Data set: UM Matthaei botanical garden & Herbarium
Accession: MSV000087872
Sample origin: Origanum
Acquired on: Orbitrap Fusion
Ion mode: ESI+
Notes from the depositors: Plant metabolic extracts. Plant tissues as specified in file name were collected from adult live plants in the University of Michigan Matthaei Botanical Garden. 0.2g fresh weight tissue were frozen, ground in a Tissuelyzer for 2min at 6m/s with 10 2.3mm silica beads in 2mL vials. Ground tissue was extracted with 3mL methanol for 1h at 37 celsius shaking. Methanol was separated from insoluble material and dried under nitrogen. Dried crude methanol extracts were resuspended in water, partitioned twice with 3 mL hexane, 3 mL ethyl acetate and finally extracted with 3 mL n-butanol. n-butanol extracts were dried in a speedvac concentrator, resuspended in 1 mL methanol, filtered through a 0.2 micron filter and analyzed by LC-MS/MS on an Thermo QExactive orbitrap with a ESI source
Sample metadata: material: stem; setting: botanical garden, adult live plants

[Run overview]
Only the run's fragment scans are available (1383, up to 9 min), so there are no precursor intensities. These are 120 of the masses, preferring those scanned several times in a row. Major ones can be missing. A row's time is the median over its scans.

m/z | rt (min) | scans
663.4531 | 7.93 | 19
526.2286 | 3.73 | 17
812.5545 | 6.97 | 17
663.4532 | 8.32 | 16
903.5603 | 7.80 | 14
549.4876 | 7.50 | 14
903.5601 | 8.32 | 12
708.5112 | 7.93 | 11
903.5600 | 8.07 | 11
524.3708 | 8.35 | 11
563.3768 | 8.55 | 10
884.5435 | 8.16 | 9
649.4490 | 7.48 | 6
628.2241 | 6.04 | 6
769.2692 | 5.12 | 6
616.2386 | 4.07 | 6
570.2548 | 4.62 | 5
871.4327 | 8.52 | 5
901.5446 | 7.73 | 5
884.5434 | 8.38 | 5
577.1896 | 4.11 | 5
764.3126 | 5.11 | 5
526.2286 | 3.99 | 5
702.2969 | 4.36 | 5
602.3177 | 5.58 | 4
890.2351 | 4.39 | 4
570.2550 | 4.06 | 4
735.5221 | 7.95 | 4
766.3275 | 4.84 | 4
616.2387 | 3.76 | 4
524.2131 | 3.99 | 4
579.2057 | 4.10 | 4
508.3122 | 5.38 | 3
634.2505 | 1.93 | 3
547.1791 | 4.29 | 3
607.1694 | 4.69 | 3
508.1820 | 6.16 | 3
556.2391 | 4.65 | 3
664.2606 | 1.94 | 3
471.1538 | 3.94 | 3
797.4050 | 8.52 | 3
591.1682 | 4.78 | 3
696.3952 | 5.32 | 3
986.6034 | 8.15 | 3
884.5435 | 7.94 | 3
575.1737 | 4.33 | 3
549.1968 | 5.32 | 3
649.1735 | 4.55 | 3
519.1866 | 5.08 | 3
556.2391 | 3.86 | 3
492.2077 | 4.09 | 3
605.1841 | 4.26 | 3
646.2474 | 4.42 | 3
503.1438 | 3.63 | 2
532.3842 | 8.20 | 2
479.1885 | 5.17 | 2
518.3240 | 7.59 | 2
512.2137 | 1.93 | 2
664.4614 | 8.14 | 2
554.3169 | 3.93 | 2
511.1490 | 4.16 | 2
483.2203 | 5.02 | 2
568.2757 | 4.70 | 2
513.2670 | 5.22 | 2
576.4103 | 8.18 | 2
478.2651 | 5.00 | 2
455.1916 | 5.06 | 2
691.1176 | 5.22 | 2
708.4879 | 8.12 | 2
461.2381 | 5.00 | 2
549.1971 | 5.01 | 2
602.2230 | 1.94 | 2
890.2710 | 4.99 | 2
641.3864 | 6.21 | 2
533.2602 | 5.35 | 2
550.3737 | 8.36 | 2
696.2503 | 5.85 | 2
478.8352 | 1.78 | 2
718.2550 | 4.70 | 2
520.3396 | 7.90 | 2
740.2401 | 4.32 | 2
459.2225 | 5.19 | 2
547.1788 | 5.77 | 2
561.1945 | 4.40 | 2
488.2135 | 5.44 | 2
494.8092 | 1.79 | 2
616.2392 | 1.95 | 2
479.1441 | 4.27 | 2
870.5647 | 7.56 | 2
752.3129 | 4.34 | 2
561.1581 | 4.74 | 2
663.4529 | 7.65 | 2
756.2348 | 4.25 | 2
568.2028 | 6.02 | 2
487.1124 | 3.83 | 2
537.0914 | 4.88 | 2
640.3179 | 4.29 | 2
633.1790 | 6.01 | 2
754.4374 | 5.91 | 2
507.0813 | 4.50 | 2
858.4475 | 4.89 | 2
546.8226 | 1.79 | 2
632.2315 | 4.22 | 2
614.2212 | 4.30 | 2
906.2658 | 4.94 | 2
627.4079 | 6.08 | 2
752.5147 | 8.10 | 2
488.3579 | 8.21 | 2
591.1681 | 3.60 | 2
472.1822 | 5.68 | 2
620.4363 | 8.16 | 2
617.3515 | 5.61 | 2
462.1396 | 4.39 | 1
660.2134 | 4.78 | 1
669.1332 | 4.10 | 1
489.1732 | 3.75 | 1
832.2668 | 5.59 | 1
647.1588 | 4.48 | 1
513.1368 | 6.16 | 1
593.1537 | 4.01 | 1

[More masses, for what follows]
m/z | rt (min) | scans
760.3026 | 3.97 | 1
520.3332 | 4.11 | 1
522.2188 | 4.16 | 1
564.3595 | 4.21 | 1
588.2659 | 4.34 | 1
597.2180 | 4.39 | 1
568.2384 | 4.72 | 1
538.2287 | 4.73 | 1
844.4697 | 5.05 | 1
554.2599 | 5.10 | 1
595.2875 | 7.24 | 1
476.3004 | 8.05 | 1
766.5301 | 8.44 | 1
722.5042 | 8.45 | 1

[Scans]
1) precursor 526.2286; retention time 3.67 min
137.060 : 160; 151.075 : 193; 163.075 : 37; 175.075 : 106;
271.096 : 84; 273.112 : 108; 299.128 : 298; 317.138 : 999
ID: [M+NH4]+ of C25H32O11; a weak lead is 4,7'-Epoxy-3'-methoxy-4',5,9,9'-lignanetetrol 9'-glucoside, COc1cc(C2Oc3c(O)cc(CCCO)cc3C2COC2OC(CO)C(O)C(O)C2O)ccc1O or something close to it.
Fragment ions:
137.060 C8H9O2+
151.075 C9H11O2+
175.075 C11H11O2+
299.128 C18H19O4+
317.138 C18H21O5+
Chance of each structure for C25H32O11 [M+NH4]+:
4,7'-Epoxy-3'-methoxy-4',5,9,9'-lignanetetrol 9'-glucoside, COc1cc(C2Oc3c(O)cc(CCCO)cc3C2COC2OC(CO)C(O)C(O)C2O)ccc1O 28%
Massonianoside D, COc1cc(C2Oc3c(O)cc(CCCO)cc3C2CO)ccc1OC1OC(CO)C(O)C(O)C1O 4%
other 68%

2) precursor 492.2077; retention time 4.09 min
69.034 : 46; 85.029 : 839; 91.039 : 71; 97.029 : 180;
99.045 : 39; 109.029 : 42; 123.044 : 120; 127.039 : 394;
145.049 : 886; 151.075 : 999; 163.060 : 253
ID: Likely C=CCc1ccc(OC2OC(COC3OC(CO)C(O)C(O)C3O)C(O)C(O)C2O)c(O)c1 or a close isomer (C21H30O12, [M+NH4]+).
Fragment ions:
69.034 C4H5O+
85.029 C4H5O2+
91.039 C3H7O3+
97.029 C5H5O2+
109.029 C6H5O2+
123.044 C7H7O2+
127.039 C6H7O3+
145.049 C6H9O4+
151.075 C9H11O2+
163.060 C6H11O5+

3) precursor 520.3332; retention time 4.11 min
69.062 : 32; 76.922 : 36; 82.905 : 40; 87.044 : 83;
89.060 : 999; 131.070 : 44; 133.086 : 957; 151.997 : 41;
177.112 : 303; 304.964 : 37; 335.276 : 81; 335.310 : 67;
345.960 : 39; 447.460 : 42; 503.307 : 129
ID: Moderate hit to undecaethylene glycol, C(COCCOCCOCCOCCOCCOCCOCCO)OCCOCCOCCO; C22H46O12 as [M+NH4]+. The formula is firmer than the structure.
Fragment ions:
87.044 C4H7O2+
89.060 C4H9O2+
131.070 C6H11O3+
133.086 C6H13O3+
177.112 C8H17O4+
503.307 C22H47O12+

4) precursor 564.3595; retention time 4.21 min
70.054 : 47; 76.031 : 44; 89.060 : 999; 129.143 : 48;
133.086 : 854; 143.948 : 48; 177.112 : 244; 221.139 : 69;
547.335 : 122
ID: [M+NH4]+ of C24H50O13. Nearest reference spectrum dodecaethylene glycol, OCCOCCOCCOCCOCCOCCOCCOCCOCCOCCOCCOCCO; the fit is partial, so an isomer is as likely.
Fragment ions:
89.060 C4H9O2+
133.086 C6H13O3+
177.112 C8H17O4+
221.139 C10H21O5+
547.335 C24H51O13+

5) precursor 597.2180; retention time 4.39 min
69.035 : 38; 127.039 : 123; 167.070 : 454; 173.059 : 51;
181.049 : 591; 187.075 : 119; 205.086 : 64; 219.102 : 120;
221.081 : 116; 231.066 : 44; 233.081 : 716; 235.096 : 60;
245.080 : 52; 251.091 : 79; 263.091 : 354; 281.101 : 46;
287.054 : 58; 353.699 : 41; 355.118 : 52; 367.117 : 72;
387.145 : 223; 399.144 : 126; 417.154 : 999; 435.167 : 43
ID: [M+H]+ of C28H36O14; a weak lead is COc1cc(C(=O)C2COC(c3cc(OC)c(OC4OC(CO)C(O)C(O)C4O)c(OC)c3)C2CO)cc(OC)c1O or something close to it.
Fragment ions:
127.039 C6H7O3+
167.070 C9H11O3+
173.059 C11H9O2+
181.049 C9H9O4+
187.075 C12H11O2+
219.102 C13H15O3+
221.081 C12H13O4+
231.066 C13H11O4+
233.081 C13H13O4+
235.096 C13H15O4+
263.091 C14H15O5+
355.118 C20H19O6+
387.145 C21H23O7+
399.144 C22H23O7+
417.154 C22H25O8+
435.167 C22H27O9+

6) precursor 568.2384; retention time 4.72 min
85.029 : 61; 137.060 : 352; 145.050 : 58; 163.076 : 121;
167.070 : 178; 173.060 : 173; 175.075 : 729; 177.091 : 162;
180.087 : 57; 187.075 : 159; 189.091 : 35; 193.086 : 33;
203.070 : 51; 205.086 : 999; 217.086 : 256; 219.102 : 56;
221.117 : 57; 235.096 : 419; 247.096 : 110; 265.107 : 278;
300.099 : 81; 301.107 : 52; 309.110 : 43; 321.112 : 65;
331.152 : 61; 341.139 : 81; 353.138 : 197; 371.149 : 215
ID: [M+NH4]+ of C27H34O12; a weak lead is Isoeucommin A, COc1cc(C2OCC3C(c4cc(OC)c(O)c(OC)c4)OCC23)ccc1OC1OC(CO)C(O)C(O)C1O or something close to it. Class: Lignan glycosides.
Fragment ions:
85.029 C4H5O2+
137.060 C8H9O2+
145.050 C6H9O4+
163.076 C10H11O2+
167.070 C9H11O3+
173.060 C11H9O2+
175.075 C11H11O2+
177.091 C11H13O2+
180.087 C6H14NO5+
187.075 C12H11O2+
203.070 C12H11O3+
205.086 C12H13O3+
217.086 C13H13O3+
219.102 C13H15O3+
221.117 C13H17O3+
235.096 C13H15O4+
265.107 C14H17O5+
301.107 C17H17O5+
341.139 C20H21O5+
371.149 C21H23O6+
Chance of each structure for C27H34O12 [M+NH4]+:
Isoeucommin A, COc1cc(C2OCC3C(c4cc(OC)c(O)c(OC)c4)OCC23)ccc1OC1OC(CO)C(O)C(O)C1O 26%
Eucommin A, COc1cc(C2OCC3C(c4cc(OC)c(OC5OC(CO)C(O)C(O)C5O)c(OC)c4)OCC23)ccc1O 11%
other 63%

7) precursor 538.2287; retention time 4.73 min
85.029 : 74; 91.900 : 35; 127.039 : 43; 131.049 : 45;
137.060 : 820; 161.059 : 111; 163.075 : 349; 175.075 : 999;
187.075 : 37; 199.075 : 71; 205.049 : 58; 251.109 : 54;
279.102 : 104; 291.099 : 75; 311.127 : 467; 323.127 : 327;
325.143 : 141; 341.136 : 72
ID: [M+NH4]+ of C26H32O11; a weak lead is COc1cc(C2Oc3c(OC)cc(C=CCO)cc3C2COC2OC(CO)C(O)C(O)C2O)ccc1O or something close to it.
Fragment ions:
85.029 C4H5O2+
127.039 C6H7O3+
131.049 C9H7O+
137.060 C8H9O2+
161.059 C10H9O2+
163.075 C10H11O2+
175.075 C11H11O2+
199.075 C13H11O2+
251.109 C17H15O2+
279.102 C18H15O3+

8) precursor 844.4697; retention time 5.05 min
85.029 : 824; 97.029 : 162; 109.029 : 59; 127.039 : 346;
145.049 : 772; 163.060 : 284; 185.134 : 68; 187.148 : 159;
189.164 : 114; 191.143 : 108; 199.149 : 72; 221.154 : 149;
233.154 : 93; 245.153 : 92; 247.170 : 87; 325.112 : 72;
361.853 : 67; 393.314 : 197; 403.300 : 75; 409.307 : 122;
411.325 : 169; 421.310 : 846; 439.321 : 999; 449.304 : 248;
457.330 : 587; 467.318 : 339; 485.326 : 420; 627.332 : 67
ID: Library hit: C1(O)C(OCC2OC(OC(=O)C34CCC(C)C(C)(O)C3C3=CCC5C6(C)CCC(O)C(C)(C(=O)O)C6CCC5(C)C3(C)CC4)C(O)C(O)C2O)OC(CO)C(O)C1O; C42H66O16; [M+NH4]+. A positional isomer or stereoisomer could give the same spectrum.
Fragment ions:
85.029 C4H5O2+
97.029 C5H5O2+
127.039 C6H7O3+
145.049 C6H9O4+
163.060 C6H11O5+
191.143 C13H19O+
221.154 C14H21O2+
247.170 C16H23O2+
421.310 C29H41O2+
439.321 C29H43O3+
467.318 C30H43O4+
485.326 C30H45O5+

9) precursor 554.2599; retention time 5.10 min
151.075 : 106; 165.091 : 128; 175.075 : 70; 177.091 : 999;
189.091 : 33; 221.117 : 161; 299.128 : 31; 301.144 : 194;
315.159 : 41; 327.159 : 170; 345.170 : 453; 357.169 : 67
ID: Likely COc1ccc(C2Oc3c(OC)cc(CCCO)cc3C2COC2OC(CO)C(O)C(O)C2O)cc1OC or a close isomer (C27H36O11, [M+NH4]+).
Fragment ions:
151.075 C9H11O2+
165.091 C10H13O2+
175.075 C11H11O2+
177.091 C11H13O2+
221.117 C13H17O3+
301.144 C18H21O4+
315.159 C19H23O4+
327.159 C20H23O4+
345.170 C20H25O5+
Chance of each structure for C27H36O11 [M+NH4]+:
COc1ccc(C2Oc3c(OC)cc(CCCO)cc3C2COC2OC(CO)C(O)C(O)C2O)cc1OC 38%
other 62%

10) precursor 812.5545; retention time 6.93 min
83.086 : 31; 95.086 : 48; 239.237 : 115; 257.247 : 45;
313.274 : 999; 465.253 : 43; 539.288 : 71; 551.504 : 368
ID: [M+NH4]+ of SQDG 16:0_16:0, C41H78O12S (rule-based lipid annotation).
Fragment ions:
95.086 C7H11+
239.237 C16H31O+
313.274 C19H37O3+
465.253 C22H41O8S+
539.288 C25H47O10S+
551.504 C35H67O4+

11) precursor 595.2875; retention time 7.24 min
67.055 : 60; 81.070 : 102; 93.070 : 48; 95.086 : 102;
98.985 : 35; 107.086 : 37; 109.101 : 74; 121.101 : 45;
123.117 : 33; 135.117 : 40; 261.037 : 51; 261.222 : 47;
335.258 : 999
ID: A weak lead: LPI 16:0, C25H49O12P, [M+Na]+. This scan alone may not settle the call.
Fragment ions:
67.055 C5H7+
81.070 C6H9+
93.070 C7H9+
95.086 C7H11+
109.101 C8H13+
121.101 C9H13+
135.117 C10H15+
261.222 C18H29O+

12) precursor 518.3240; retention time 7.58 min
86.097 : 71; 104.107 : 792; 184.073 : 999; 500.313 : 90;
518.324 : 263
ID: Lipid: LPC 18:3 (C26H48NO7P, [M+H]+).
Fragment ions:
86.097 C5H12N+
104.107 C5H14NO+
184.073 C5H15NO4P+
500.313 C26H47NO6P+
518.324 precursor

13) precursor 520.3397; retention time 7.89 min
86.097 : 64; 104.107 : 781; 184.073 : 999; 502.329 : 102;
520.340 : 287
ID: LPC 18:2, C26H50NO7P, [M+H]+; lysophosphatidylcholine by its class-specific fragments. The chain is known only by its carbons and double bonds.
Fragment ions:
86.097 C5H12N+
104.107 C5H14NO+
184.073 C5H15NO4P+
502.329 C26H49NO6P+
520.340 precursor

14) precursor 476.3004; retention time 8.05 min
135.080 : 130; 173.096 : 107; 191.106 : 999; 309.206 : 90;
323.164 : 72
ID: Likely CCCCOCCOCC(O)COc1ccc(C(C)(C)c2ccc(OCC3CO3)cc2)cc1 (C27H38O6, [M+NH4]+). Class: Benzene and substituted derivatives.
Fragment ions:
135.080 C9H11O+
173.096 C12H13O+
191.106 C12H15O2+ (piece *C(C)(C)c1ccc(OCC2CO2)cc1)
309.206 C18H29O4+ (piece *C(C)(C)c1ccc(OCC(O)COCCOCCCC)cc1)
Chance of each structure for C27H38O6 [M+NH4]+:
CCCCOCCOCC(O)COc1ccc(C(C)(C)c2ccc(OCC3CO3)cc2)cc1 78%
other 22%

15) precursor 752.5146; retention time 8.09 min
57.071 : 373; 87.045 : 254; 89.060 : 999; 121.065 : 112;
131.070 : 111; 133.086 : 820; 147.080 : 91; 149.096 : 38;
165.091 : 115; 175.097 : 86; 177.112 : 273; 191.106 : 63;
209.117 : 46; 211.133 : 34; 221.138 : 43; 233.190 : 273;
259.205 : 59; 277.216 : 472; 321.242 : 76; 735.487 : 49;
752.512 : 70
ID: Likely CC(C)(C)CC(C)(C)c1ccc(OCCOCCOCCOCCOCCOCCOCCOCCOCCOCCOCCOCCO)cc1 (C38H70O13, [M+NH4]+).
Fragment ions:
57.071 C4H9+ (piece *C(C)(C)C)
87.045 C4H7O2+
89.060 C4H9O2+ (piece *CCOCCO)
121.065 C8H9O+
131.070 C6H11O3+
133.086 C6H13O3+ (piece *CCOCCOCCO)
147.080 C10H11O+
165.091 C10H13O2+
175.097 C8H15O4+
177.112 C8H17O4+ (piece *CCOCCOCCOCCO)
191.106 C12H15O2+
209.117 C12H17O3+
233.190 C16H25O+ (piece *CCOc1ccc(C(C)(C)CC(C)(C)C)cc1)
259.205 C18H27O+
277.216 C18H29O2+ (piece *CCOCCOc1ccc(C(C)(C)CC(C)(C)C)cc1)
321.242 C20H33O3+ (piece *CCOCCOCCOc1ccc(C(C)(C)CC(C)(C)C)cc1)
752.512 precursor
Chance of each structure for C38H70O13 [M+NH4]+:
CC(C)(C)CC(C)(C)c1ccc(OCCOCCOCCOCCOCCOCCOCCOCCOCCOCCOCCOCCO)cc1 74%
CCCCCCCCc1ccc(OCCOCCOCCOCCOCCOCCOCCOCCOCCOCCOCCOCCO)cc1 4%
other 22%

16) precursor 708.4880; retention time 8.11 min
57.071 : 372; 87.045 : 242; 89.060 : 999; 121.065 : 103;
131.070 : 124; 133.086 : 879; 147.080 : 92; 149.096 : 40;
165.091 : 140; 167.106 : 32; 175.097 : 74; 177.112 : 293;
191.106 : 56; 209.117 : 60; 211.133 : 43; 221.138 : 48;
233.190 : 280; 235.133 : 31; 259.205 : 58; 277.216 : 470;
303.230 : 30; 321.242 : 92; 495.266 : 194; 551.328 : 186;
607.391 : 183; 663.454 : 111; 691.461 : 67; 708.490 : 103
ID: [M+NH4]+ of C36H66O12; best candidate, uncertain: Octoxynol-11, CC(C)(C)CC(C)(C)c1ccc(OCCOCCOCCOCCOCCOCCOCCOCCOCCOCCOCCO)cc1.
Fragment ions:
57.071 C4H9+
87.045 C4H7O2+
89.060 C4H9O2+
121.065 C8H9O+
131.070 C6H11O3+
133.086 C6H13O3+
147.080 C10H11O+
165.091 C10H13O2+
175.097 C8H15O4+
177.112 C8H17O4+
191.106 C12H15O2+
209.117 C12H17O3+
211.133 C12H19O3+
233.190 C16H25O+
259.205 C18H27O+
277.216 C18H29O2+
321.242 C20H33O3+
708.490 precursor
Chance of each structure for C36H66O12 [M+NH4]+:
Octoxynol-11, CC(C)(C)CC(C)(C)c1ccc(OCCOCCOCCOCCOCCOCCOCCOCCOCCOCCOCCO)cc1 63%
CCCCCCCCc1ccc(OCCOCCOCCOCCOCCOCCOCCOCCOCCOCCOCCO)cc1 3%
other 34%

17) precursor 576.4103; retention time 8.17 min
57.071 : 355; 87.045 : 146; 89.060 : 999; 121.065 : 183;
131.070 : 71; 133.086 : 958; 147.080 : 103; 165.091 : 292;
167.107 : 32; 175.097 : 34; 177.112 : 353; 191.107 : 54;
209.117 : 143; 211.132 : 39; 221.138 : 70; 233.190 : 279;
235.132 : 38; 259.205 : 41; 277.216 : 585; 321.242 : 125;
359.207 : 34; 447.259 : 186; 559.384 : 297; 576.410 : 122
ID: [M+NH4]+ of C30H54O9; best candidate, uncertain: Anapoe-X-114, CC(C)(C)CC(C)(C)c1ccc(OCCOCCOCCOCCOCCOCCOCCOCCO)cc1.
Fragment ions:
57.071 C4H9+
87.045 C4H7O2+
89.060 C4H9O2+
121.065 C8H9O+
131.070 C6H11O3+
133.086 C6H13O3+
147.080 C10H11O+
165.091 C10H13O2+
177.112 C8H17O4+
191.107 C12H15O2+
209.117 C12H17O3+
221.138 C10H21O5+
233.190 C16H25O+
277.216 C18H29O2+
447.259 C22H39O9+
559.384 C30H55O9+
576.410 precursor
Chance of each structure for C30H54O9 [M+NH4]+:
Anapoe-X-114, CC(C)(C)CC(C)(C)c1ccc(OCCOCCOCCOCCOCCOCCOCCOCCO)cc1 54%
CCCCCCCCc1ccc(OCCOCCOCCOCCOCCOCCOCCOCCO)cc1 11%
other 35%

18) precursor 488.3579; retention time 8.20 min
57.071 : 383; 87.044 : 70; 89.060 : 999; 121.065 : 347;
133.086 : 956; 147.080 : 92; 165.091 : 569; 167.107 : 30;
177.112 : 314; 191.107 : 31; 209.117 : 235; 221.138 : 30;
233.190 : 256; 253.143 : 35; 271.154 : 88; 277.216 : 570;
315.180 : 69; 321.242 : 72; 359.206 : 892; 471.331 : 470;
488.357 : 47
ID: Likely CC(C)(C)CC(C)(C)c1ccc(OCCOCCOCCOCCOCCOCCO)cc1 (C26H46O7, [M+NH4]+).
Fragment ions:
57.071 C4H9+ (piece *C(C)(C)C)
87.044 C4H7O2+
121.065 C8H9O+
147.080 C10H11O+
165.091 C10H13O2+
209.117 C12H17O3+
233.190 C16H25O+ (piece *CCOc1ccc(C(C)(C)CC(C)(C)C)cc1)
271.154 C14H23O5+
315.180 C16H27O6+
359.206 C18H31O7+ (piece *c1ccc(OCCOCCOCCOCCOCCOCCO)cc1)
471.331 C26H47O7+
488.357 precursor
Chance of each structure for C26H46O7 [M+NH4]+:
CC(C)(C)CC(C)(C)c1ccc(OCCOCCOCCOCCOCCOCCO)cc1 78%
other 22%

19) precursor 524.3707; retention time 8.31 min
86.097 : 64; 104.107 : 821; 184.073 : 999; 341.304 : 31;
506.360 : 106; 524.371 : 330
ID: Fragments are those of a lysophosphatidylcholine. Mass fits LPC 18:0, C26H54NO7P, as [M+H]+. Branching and the place of the chain on the backbone are not determined.
Fragment ions:
86.097 C5H12N+
104.107 C5H14NO+
184.073 C5H15NO4P+
506.360 C26H53NO6P+
524.371 precursor

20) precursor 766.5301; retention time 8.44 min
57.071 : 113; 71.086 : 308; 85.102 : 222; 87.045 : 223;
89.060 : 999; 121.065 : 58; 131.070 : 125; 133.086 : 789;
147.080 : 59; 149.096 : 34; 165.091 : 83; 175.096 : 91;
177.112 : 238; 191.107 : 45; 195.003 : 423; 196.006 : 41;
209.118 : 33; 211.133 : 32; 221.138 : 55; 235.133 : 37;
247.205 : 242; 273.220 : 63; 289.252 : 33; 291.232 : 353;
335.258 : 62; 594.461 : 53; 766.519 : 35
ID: [M+NH4]+ of C39H72O13; a weak lead is CCCCCCCCCc1ccc(OCCOCCOCCOCCOCCOCCOCCOCCOCCOCCOCCOCCO)cc1 or something close to it.
Fragment ions:
57.071 C4H9+
71.086 C5H11+
85.102 C6H13+
87.045 C4H7O2+
89.060 C4H9O2+
121.065 C8H9O+
131.070 C6H11O3+
133.086 C6H13O3+
147.080 C10H11O+
165.091 C10H13O2+
175.096 C8H15O4+
177.112 C8H17O4+
191.107 C12H15O2+
221.138 C10H21O5+
247.205 C17H27O+
291.232 C19H31O2+
335.258 C21H35O3+
594.461 C31H64NO9+
Chance of each structure for C39H72O13 [M+NH4]+:
CCCCCCCCCc1ccc(OCCOCCOCCOCCOCCOCCOCCOCCOCCOCCOCCOCCO)cc1 33%
CCCCCCC(C)(C)c1ccc(OCCOCCOCCOCCOCCOCCOCCOCCOCCOCCOCCOCCO)cc1 4%
other 63%

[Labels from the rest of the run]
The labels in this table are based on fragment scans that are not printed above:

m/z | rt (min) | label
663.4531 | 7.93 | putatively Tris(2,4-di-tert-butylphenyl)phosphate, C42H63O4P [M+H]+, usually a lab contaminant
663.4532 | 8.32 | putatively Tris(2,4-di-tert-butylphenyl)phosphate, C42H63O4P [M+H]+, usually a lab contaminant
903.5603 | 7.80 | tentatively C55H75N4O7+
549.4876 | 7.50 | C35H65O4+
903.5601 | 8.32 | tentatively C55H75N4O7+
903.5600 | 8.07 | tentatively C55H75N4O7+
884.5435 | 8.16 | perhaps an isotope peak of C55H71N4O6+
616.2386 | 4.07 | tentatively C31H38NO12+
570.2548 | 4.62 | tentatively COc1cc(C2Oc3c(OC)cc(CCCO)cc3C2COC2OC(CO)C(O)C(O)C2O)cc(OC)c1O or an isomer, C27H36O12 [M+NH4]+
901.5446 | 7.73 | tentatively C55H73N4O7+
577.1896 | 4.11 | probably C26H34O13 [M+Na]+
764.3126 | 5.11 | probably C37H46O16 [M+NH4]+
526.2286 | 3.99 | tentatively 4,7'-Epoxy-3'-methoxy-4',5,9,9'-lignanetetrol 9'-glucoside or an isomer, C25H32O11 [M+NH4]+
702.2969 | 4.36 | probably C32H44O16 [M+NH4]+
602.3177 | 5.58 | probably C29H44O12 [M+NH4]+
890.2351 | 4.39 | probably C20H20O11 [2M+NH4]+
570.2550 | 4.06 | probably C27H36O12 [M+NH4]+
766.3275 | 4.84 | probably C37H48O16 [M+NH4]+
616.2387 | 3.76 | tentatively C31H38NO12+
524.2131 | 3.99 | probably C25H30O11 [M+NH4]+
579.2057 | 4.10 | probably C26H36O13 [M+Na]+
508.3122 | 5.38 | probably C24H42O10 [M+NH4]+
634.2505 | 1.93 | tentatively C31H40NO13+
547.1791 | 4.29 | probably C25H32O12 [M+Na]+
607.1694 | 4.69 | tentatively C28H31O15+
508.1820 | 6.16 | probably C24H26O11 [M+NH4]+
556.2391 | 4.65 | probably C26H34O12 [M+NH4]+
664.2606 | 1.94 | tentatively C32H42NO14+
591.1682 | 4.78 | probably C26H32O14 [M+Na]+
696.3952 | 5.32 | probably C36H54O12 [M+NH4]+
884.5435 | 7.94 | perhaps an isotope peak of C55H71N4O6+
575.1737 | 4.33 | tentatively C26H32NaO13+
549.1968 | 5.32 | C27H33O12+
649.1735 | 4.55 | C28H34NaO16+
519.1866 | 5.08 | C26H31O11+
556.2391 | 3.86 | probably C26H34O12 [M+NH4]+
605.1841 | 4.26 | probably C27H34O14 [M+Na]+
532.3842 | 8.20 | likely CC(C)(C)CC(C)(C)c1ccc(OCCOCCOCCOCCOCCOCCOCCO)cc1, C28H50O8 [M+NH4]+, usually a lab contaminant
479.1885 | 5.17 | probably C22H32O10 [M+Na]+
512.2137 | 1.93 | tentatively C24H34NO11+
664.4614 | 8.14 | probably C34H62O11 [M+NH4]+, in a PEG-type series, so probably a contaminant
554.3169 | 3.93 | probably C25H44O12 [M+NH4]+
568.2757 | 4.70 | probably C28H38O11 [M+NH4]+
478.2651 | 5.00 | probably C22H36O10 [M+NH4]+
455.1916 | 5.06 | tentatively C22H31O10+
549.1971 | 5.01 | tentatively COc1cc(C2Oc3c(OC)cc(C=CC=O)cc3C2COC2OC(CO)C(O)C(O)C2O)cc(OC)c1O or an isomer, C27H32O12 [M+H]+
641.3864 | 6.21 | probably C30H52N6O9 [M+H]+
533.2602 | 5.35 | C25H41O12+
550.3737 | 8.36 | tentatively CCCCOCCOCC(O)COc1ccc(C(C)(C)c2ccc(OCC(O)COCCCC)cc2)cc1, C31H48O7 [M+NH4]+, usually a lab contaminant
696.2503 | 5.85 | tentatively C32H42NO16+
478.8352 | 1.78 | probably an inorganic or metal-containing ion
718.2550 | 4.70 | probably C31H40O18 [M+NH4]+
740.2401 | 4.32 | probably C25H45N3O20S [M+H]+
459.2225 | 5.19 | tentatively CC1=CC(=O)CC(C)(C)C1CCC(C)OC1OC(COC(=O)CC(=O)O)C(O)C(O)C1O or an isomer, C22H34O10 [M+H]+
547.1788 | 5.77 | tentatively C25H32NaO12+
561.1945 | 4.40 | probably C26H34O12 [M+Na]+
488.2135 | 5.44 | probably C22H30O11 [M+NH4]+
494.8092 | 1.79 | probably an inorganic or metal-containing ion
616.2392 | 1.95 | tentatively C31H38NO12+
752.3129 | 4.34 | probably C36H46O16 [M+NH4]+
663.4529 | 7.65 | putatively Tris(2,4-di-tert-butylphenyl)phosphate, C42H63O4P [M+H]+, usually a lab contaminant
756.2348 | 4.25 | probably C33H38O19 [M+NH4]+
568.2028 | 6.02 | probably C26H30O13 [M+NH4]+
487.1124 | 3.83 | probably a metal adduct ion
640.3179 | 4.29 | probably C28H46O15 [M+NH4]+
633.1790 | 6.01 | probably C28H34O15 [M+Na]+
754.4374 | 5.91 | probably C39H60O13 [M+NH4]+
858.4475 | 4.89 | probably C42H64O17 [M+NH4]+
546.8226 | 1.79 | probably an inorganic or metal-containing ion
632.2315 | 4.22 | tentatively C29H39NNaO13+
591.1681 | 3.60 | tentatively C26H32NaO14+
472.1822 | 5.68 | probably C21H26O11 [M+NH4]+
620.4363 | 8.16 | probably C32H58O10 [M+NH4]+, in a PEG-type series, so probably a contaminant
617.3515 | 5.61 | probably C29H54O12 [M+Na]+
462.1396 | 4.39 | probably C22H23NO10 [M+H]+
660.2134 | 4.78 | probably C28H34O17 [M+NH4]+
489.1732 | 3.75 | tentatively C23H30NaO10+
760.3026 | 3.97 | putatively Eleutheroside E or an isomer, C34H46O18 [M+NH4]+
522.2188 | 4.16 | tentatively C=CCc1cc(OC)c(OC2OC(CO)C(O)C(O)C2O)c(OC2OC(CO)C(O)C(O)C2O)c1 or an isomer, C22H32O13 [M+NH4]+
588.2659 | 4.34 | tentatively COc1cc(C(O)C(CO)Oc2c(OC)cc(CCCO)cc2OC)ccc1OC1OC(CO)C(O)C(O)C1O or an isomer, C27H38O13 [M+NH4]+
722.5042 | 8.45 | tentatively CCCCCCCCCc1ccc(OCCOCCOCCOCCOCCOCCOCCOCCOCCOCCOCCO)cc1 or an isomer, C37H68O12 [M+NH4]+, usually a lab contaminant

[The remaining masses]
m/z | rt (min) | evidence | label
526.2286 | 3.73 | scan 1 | tentatively 4,7'-Epoxy-3'-methoxy-4',5,9,9'-lignanetetrol 9'-glucoside or an isomer, C25H32O11 [M+NH4]+
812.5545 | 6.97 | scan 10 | SQDG 16:0_16:0, C41H78O12S [M+NH4]+
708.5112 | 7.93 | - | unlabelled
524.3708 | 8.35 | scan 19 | LPC 18:0, C26H54NO7P [M+H]+
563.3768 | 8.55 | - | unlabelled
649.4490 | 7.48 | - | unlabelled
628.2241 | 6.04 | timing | probably [M+NH4]+ of the molecule that gives 633.1790 (C28H34O15)
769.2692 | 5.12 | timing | probably [M+Na]+ of the molecule that gives 764.3126 (C37H46O16)
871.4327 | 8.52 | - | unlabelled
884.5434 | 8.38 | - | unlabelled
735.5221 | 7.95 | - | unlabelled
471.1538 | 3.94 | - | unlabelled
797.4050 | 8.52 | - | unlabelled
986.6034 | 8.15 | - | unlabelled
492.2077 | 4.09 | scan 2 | likely C=CCc1ccc(OC2OC(COC3OC(CO)C(O)C(O)C3O)C(O)C(O)C2O)c(O)c1 or an isomer, C21H30O12 [M+NH4]+
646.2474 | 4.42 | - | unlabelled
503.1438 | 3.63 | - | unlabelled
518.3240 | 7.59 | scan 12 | LPC 18:3, C26H48NO7P [M+H]+
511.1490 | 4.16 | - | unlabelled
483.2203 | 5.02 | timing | probably [M+Na]+ of the molecule that gives 478.2651 (C22H36O10)
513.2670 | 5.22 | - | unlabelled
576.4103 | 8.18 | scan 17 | tentatively Anapoe-X-114, C30H54O9 [M+NH4]+, usually a lab contaminant
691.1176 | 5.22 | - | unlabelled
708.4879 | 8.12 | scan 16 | tentatively Octoxynol-11, C36H66O12 [M+NH4]+, usually a lab contaminant
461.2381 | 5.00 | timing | probably [M+H]+ of the molecule that gives 478.2651 (C22H36O10)
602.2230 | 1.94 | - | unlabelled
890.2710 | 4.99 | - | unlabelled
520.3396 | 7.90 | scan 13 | LPC 18:2, C26H50NO7P [M+H]+
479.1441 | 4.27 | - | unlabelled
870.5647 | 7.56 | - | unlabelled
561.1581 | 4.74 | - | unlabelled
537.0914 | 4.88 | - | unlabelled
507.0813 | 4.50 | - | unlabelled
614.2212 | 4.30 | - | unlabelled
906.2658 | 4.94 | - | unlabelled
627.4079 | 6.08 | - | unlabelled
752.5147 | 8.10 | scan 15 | likely CC(C)(C)CC(C)(C)c1ccc(OCCOCCOCCOCCOCCOCCOCCOCCOCCOCCOCCOCCO)cc1, C38H70O13 [M+NH4]+, usually a lab contaminant
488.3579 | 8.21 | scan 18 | likely CC(C)(C)CC(C)(C)c1ccc(OCCOCCOCCOCCOCCOCCO)cc1, C26H46O7 [M+NH4]+, usually a lab contaminant
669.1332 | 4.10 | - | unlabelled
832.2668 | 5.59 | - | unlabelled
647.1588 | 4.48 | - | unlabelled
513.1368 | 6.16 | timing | probably [M+Na]+ of the molecule that gives 508.1820 (C24H26O11)
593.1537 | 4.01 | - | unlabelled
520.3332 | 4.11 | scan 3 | tentatively undecaethylene glycol or an isomer, C22H46O12 [M+NH4]+, usually a lab contaminant
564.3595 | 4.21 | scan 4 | tentatively dodecaethylene glycol or an isomer, C24H50O13 [M+NH4]+, usually a lab contaminant
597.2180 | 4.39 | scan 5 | tentatively COc1cc(C(=O)C2COC(c3cc(OC)c(OC4OC(CO)C(O)C(O)C4O)c(OC)c3)C2CO)cc(OC)c1O or an isomer, C28H36O14 [M+H]+
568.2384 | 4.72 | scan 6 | tentatively Isoeucommin A or an isomer, C27H34O12 [M+NH4]+
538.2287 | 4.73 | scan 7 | tentatively COc1cc(C2Oc3c(OC)cc(C=CCO)cc3C2COC2OC(CO)C(O)C(O)C2O)ccc1O or an isomer, C26H32O11 [M+NH4]+
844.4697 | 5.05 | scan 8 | putatively CC1CCC2(C(=O)OC3OC(COC4OC(CO)C(O)C(O)C4O)C(O)C(O)C3O)CCC3(C)C(=CCC4C5(C)CCC(O)C(C)(C(=O)O)C5CCC43C)C2C1(C)O or an isomer, C42H66O16 [M+NH4]+
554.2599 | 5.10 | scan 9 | likely COc1ccc(C2Oc3c(OC)cc(CCCO)cc3C2COC2OC(CO)C(O)C(O)C2O)cc1OC or an isomer, C27H36O11 [M+NH4]+
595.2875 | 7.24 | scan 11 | tentatively LPI 16:0, C25H49O12P [M+Na]+
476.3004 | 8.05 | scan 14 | likely CCCCOCCOCC(O)COc1ccc(C(C)(C)c2ccc(OCC3CO3)cc2)cc1, C27H38O6 [M+NH4]+, usually a lab contaminant
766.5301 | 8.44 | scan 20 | tentatively CCCCCCCCCc1ccc(OCCOCCOCCOCCOCCOCCOCCOCCOCCOCCOCCOCCO)cc1 or an isomer, C39H72O13 [M+NH4]+, usually a lab contaminant

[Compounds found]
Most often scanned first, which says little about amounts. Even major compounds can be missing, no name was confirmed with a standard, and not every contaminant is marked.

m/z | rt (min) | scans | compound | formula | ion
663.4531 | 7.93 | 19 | putatively Tris(2,4-di-tert-butylphenyl)phosphate, usually a lab contaminant | C42H63O4P | [M+H]+
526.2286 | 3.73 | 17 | tentatively 4,7'-Epoxy-3'-methoxy-4',5,9,9'-lignanetetrol 9'-glucoside or an isomer | C25H32O11 | [M+NH4]+
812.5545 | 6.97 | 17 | SQDG 16:0_16:0 | C41H78O12S | [M+NH4]+
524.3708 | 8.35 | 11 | LPC 18:0 | C26H54NO7P | [M+H]+
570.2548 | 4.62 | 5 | tentatively COc1cc(C2Oc3c(OC)cc(CCCO)cc3C2COC2OC(CO)C(O)C(O)C2O)cc(OC)c1O or an isomer | C27H36O12 | [M+NH4]+
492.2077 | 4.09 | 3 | likely C=CCc1ccc(OC2OC(COC3OC(CO)C(O)C(O)C3O)C(O)C(O)C2O)c(O)c1 or an isomer | C21H30O12 | [M+NH4]+
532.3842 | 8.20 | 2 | likely CC(C)(C)CC(C)(C)c1ccc(OCCOCCOCCOCCOCCOCCOCCO)cc1, usually a lab contaminant | C28H50O8 | [M+NH4]+
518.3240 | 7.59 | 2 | LPC 18:3 | C26H48NO7P | [M+H]+
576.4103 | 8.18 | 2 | tentatively Anapoe-X-114, usually a lab contaminant | C30H54O9 | [M+NH4]+
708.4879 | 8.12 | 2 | tentatively Octoxynol-11, usually a lab contaminant | C36H66O12 | [M+NH4]+
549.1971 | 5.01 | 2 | tentatively COc1cc(C2Oc3c(OC)cc(C=CC=O)cc3C2COC2OC(CO)C(O)C(O)C2O)cc(OC)c1O or an isomer | C27H32O12 | [M+H]+
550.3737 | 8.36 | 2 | tentatively CCCCOCCOCC(O)COc1ccc(C(C)(C)c2ccc(OCC(O)COCCCC)cc2)cc1, usually a lab contaminant | C31H48O7 | [M+NH4]+
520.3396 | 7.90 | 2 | LPC 18:2 | C26H50NO7P | [M+H]+
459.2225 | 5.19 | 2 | tentatively CC1=CC(=O)CC(C)(C)C1CCC(C)OC1OC(COC(=O)CC(=O)O)C(O)C(O)C1O or an isomer | C22H34O10 | [M+H]+
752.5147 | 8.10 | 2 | likely CC(C)(C)CC(C)(C)c1ccc(OCCOCCOCCOCCOCCOCCOCCOCCOCCOCCOCCOCCO)cc1, usually a lab contaminant | C38H70O13 | [M+NH4]+
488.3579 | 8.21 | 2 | likely CC(C)(C)CC(C)(C)c1ccc(OCCOCCOCCOCCOCCOCCO)cc1, usually a lab contaminant | C26H46O7 | [M+NH4]+
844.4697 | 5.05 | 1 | putatively CC1CCC2(C(=O)OC3OC(COC4OC(CO)C(O)C(O)C4O)C(O)C(O)C3O)CCC3(C)C(=CCC4C5(C)CCC(O)C(C)(C(=O)O)C5CCC43C)C2C1(C)O or an isomer | C42H66O16 | [M+NH4]+
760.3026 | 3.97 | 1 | putatively Eleutheroside E or an isomer | C34H46O18 | [M+NH4]+
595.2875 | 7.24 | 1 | tentatively LPI 16:0 | C25H49O12P | [M+Na]+
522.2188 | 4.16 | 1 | tentatively C=CCc1cc(OC)c(OC2OC(CO)C(O)C(O)C2O)c(OC2OC(CO)C(O)C(O)C2O)c1 or an isomer | C22H32O13 | [M+NH4]+
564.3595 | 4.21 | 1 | tentatively dodecaethylene glycol or an isomer, usually a lab contaminant | C24H50O13 | [M+NH4]+
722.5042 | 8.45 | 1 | tentatively CCCCCCCCCc1ccc(OCCOCCOCCOCCOCCOCCOCCOCCOCCOCCOCCO)cc1 or an isomer, usually a lab contaminant | C37H68O12 | [M+NH4]+
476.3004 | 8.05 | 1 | likely CCCCOCCOCC(O)COc1ccc(C(C)(C)c2ccc(OCC3CO3)cc2)cc1, usually a lab contaminant | C27H38O6 | [M+NH4]+
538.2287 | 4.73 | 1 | tentatively COc1cc(C2Oc3c(OC)cc(C=CCO)cc3C2COC2OC(CO)C(O)C(O)C2O)ccc1O or an isomer | C26H32O11 | [M+NH4]+
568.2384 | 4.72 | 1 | tentatively Isoeucommin A or an isomer | C27H34O12 | [M+NH4]+
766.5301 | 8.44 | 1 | tentatively CCCCCCCCCc1ccc(OCCOCCOCCOCCOCCOCCOCCOCCOCCOCCOCCOCCO)cc1 or an isomer, usually a lab contaminant | C39H72O13 | [M+NH4]+
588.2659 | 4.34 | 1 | tentatively COc1cc(C(O)C(CO)Oc2c(OC)cc(CCCO)cc2OC)ccc1OC1OC(CO)C(O)C(O)C1O or an isomer | C27H38O13 | [M+NH4]+
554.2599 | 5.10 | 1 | likely COc1ccc(C2Oc3c(OC)cc(CCCO)cc3C2COC2OC(CO)C(O)C(O)C2O)cc1OC or an isomer | C27H36O11 | [M+NH4]+
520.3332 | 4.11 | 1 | tentatively undecaethylene glycol or an isomer, usually a lab contaminant | C22H46O12 | [M+NH4]+
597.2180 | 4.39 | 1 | tentatively COc1cc(C(=O)C2COC(c3cc(OC)c(OC4OC(CO)C(O)C(O)C4O)c(OC)c3)C2CO)cc(OC)c1O or an isomer | C28H36O14 | [M+H]+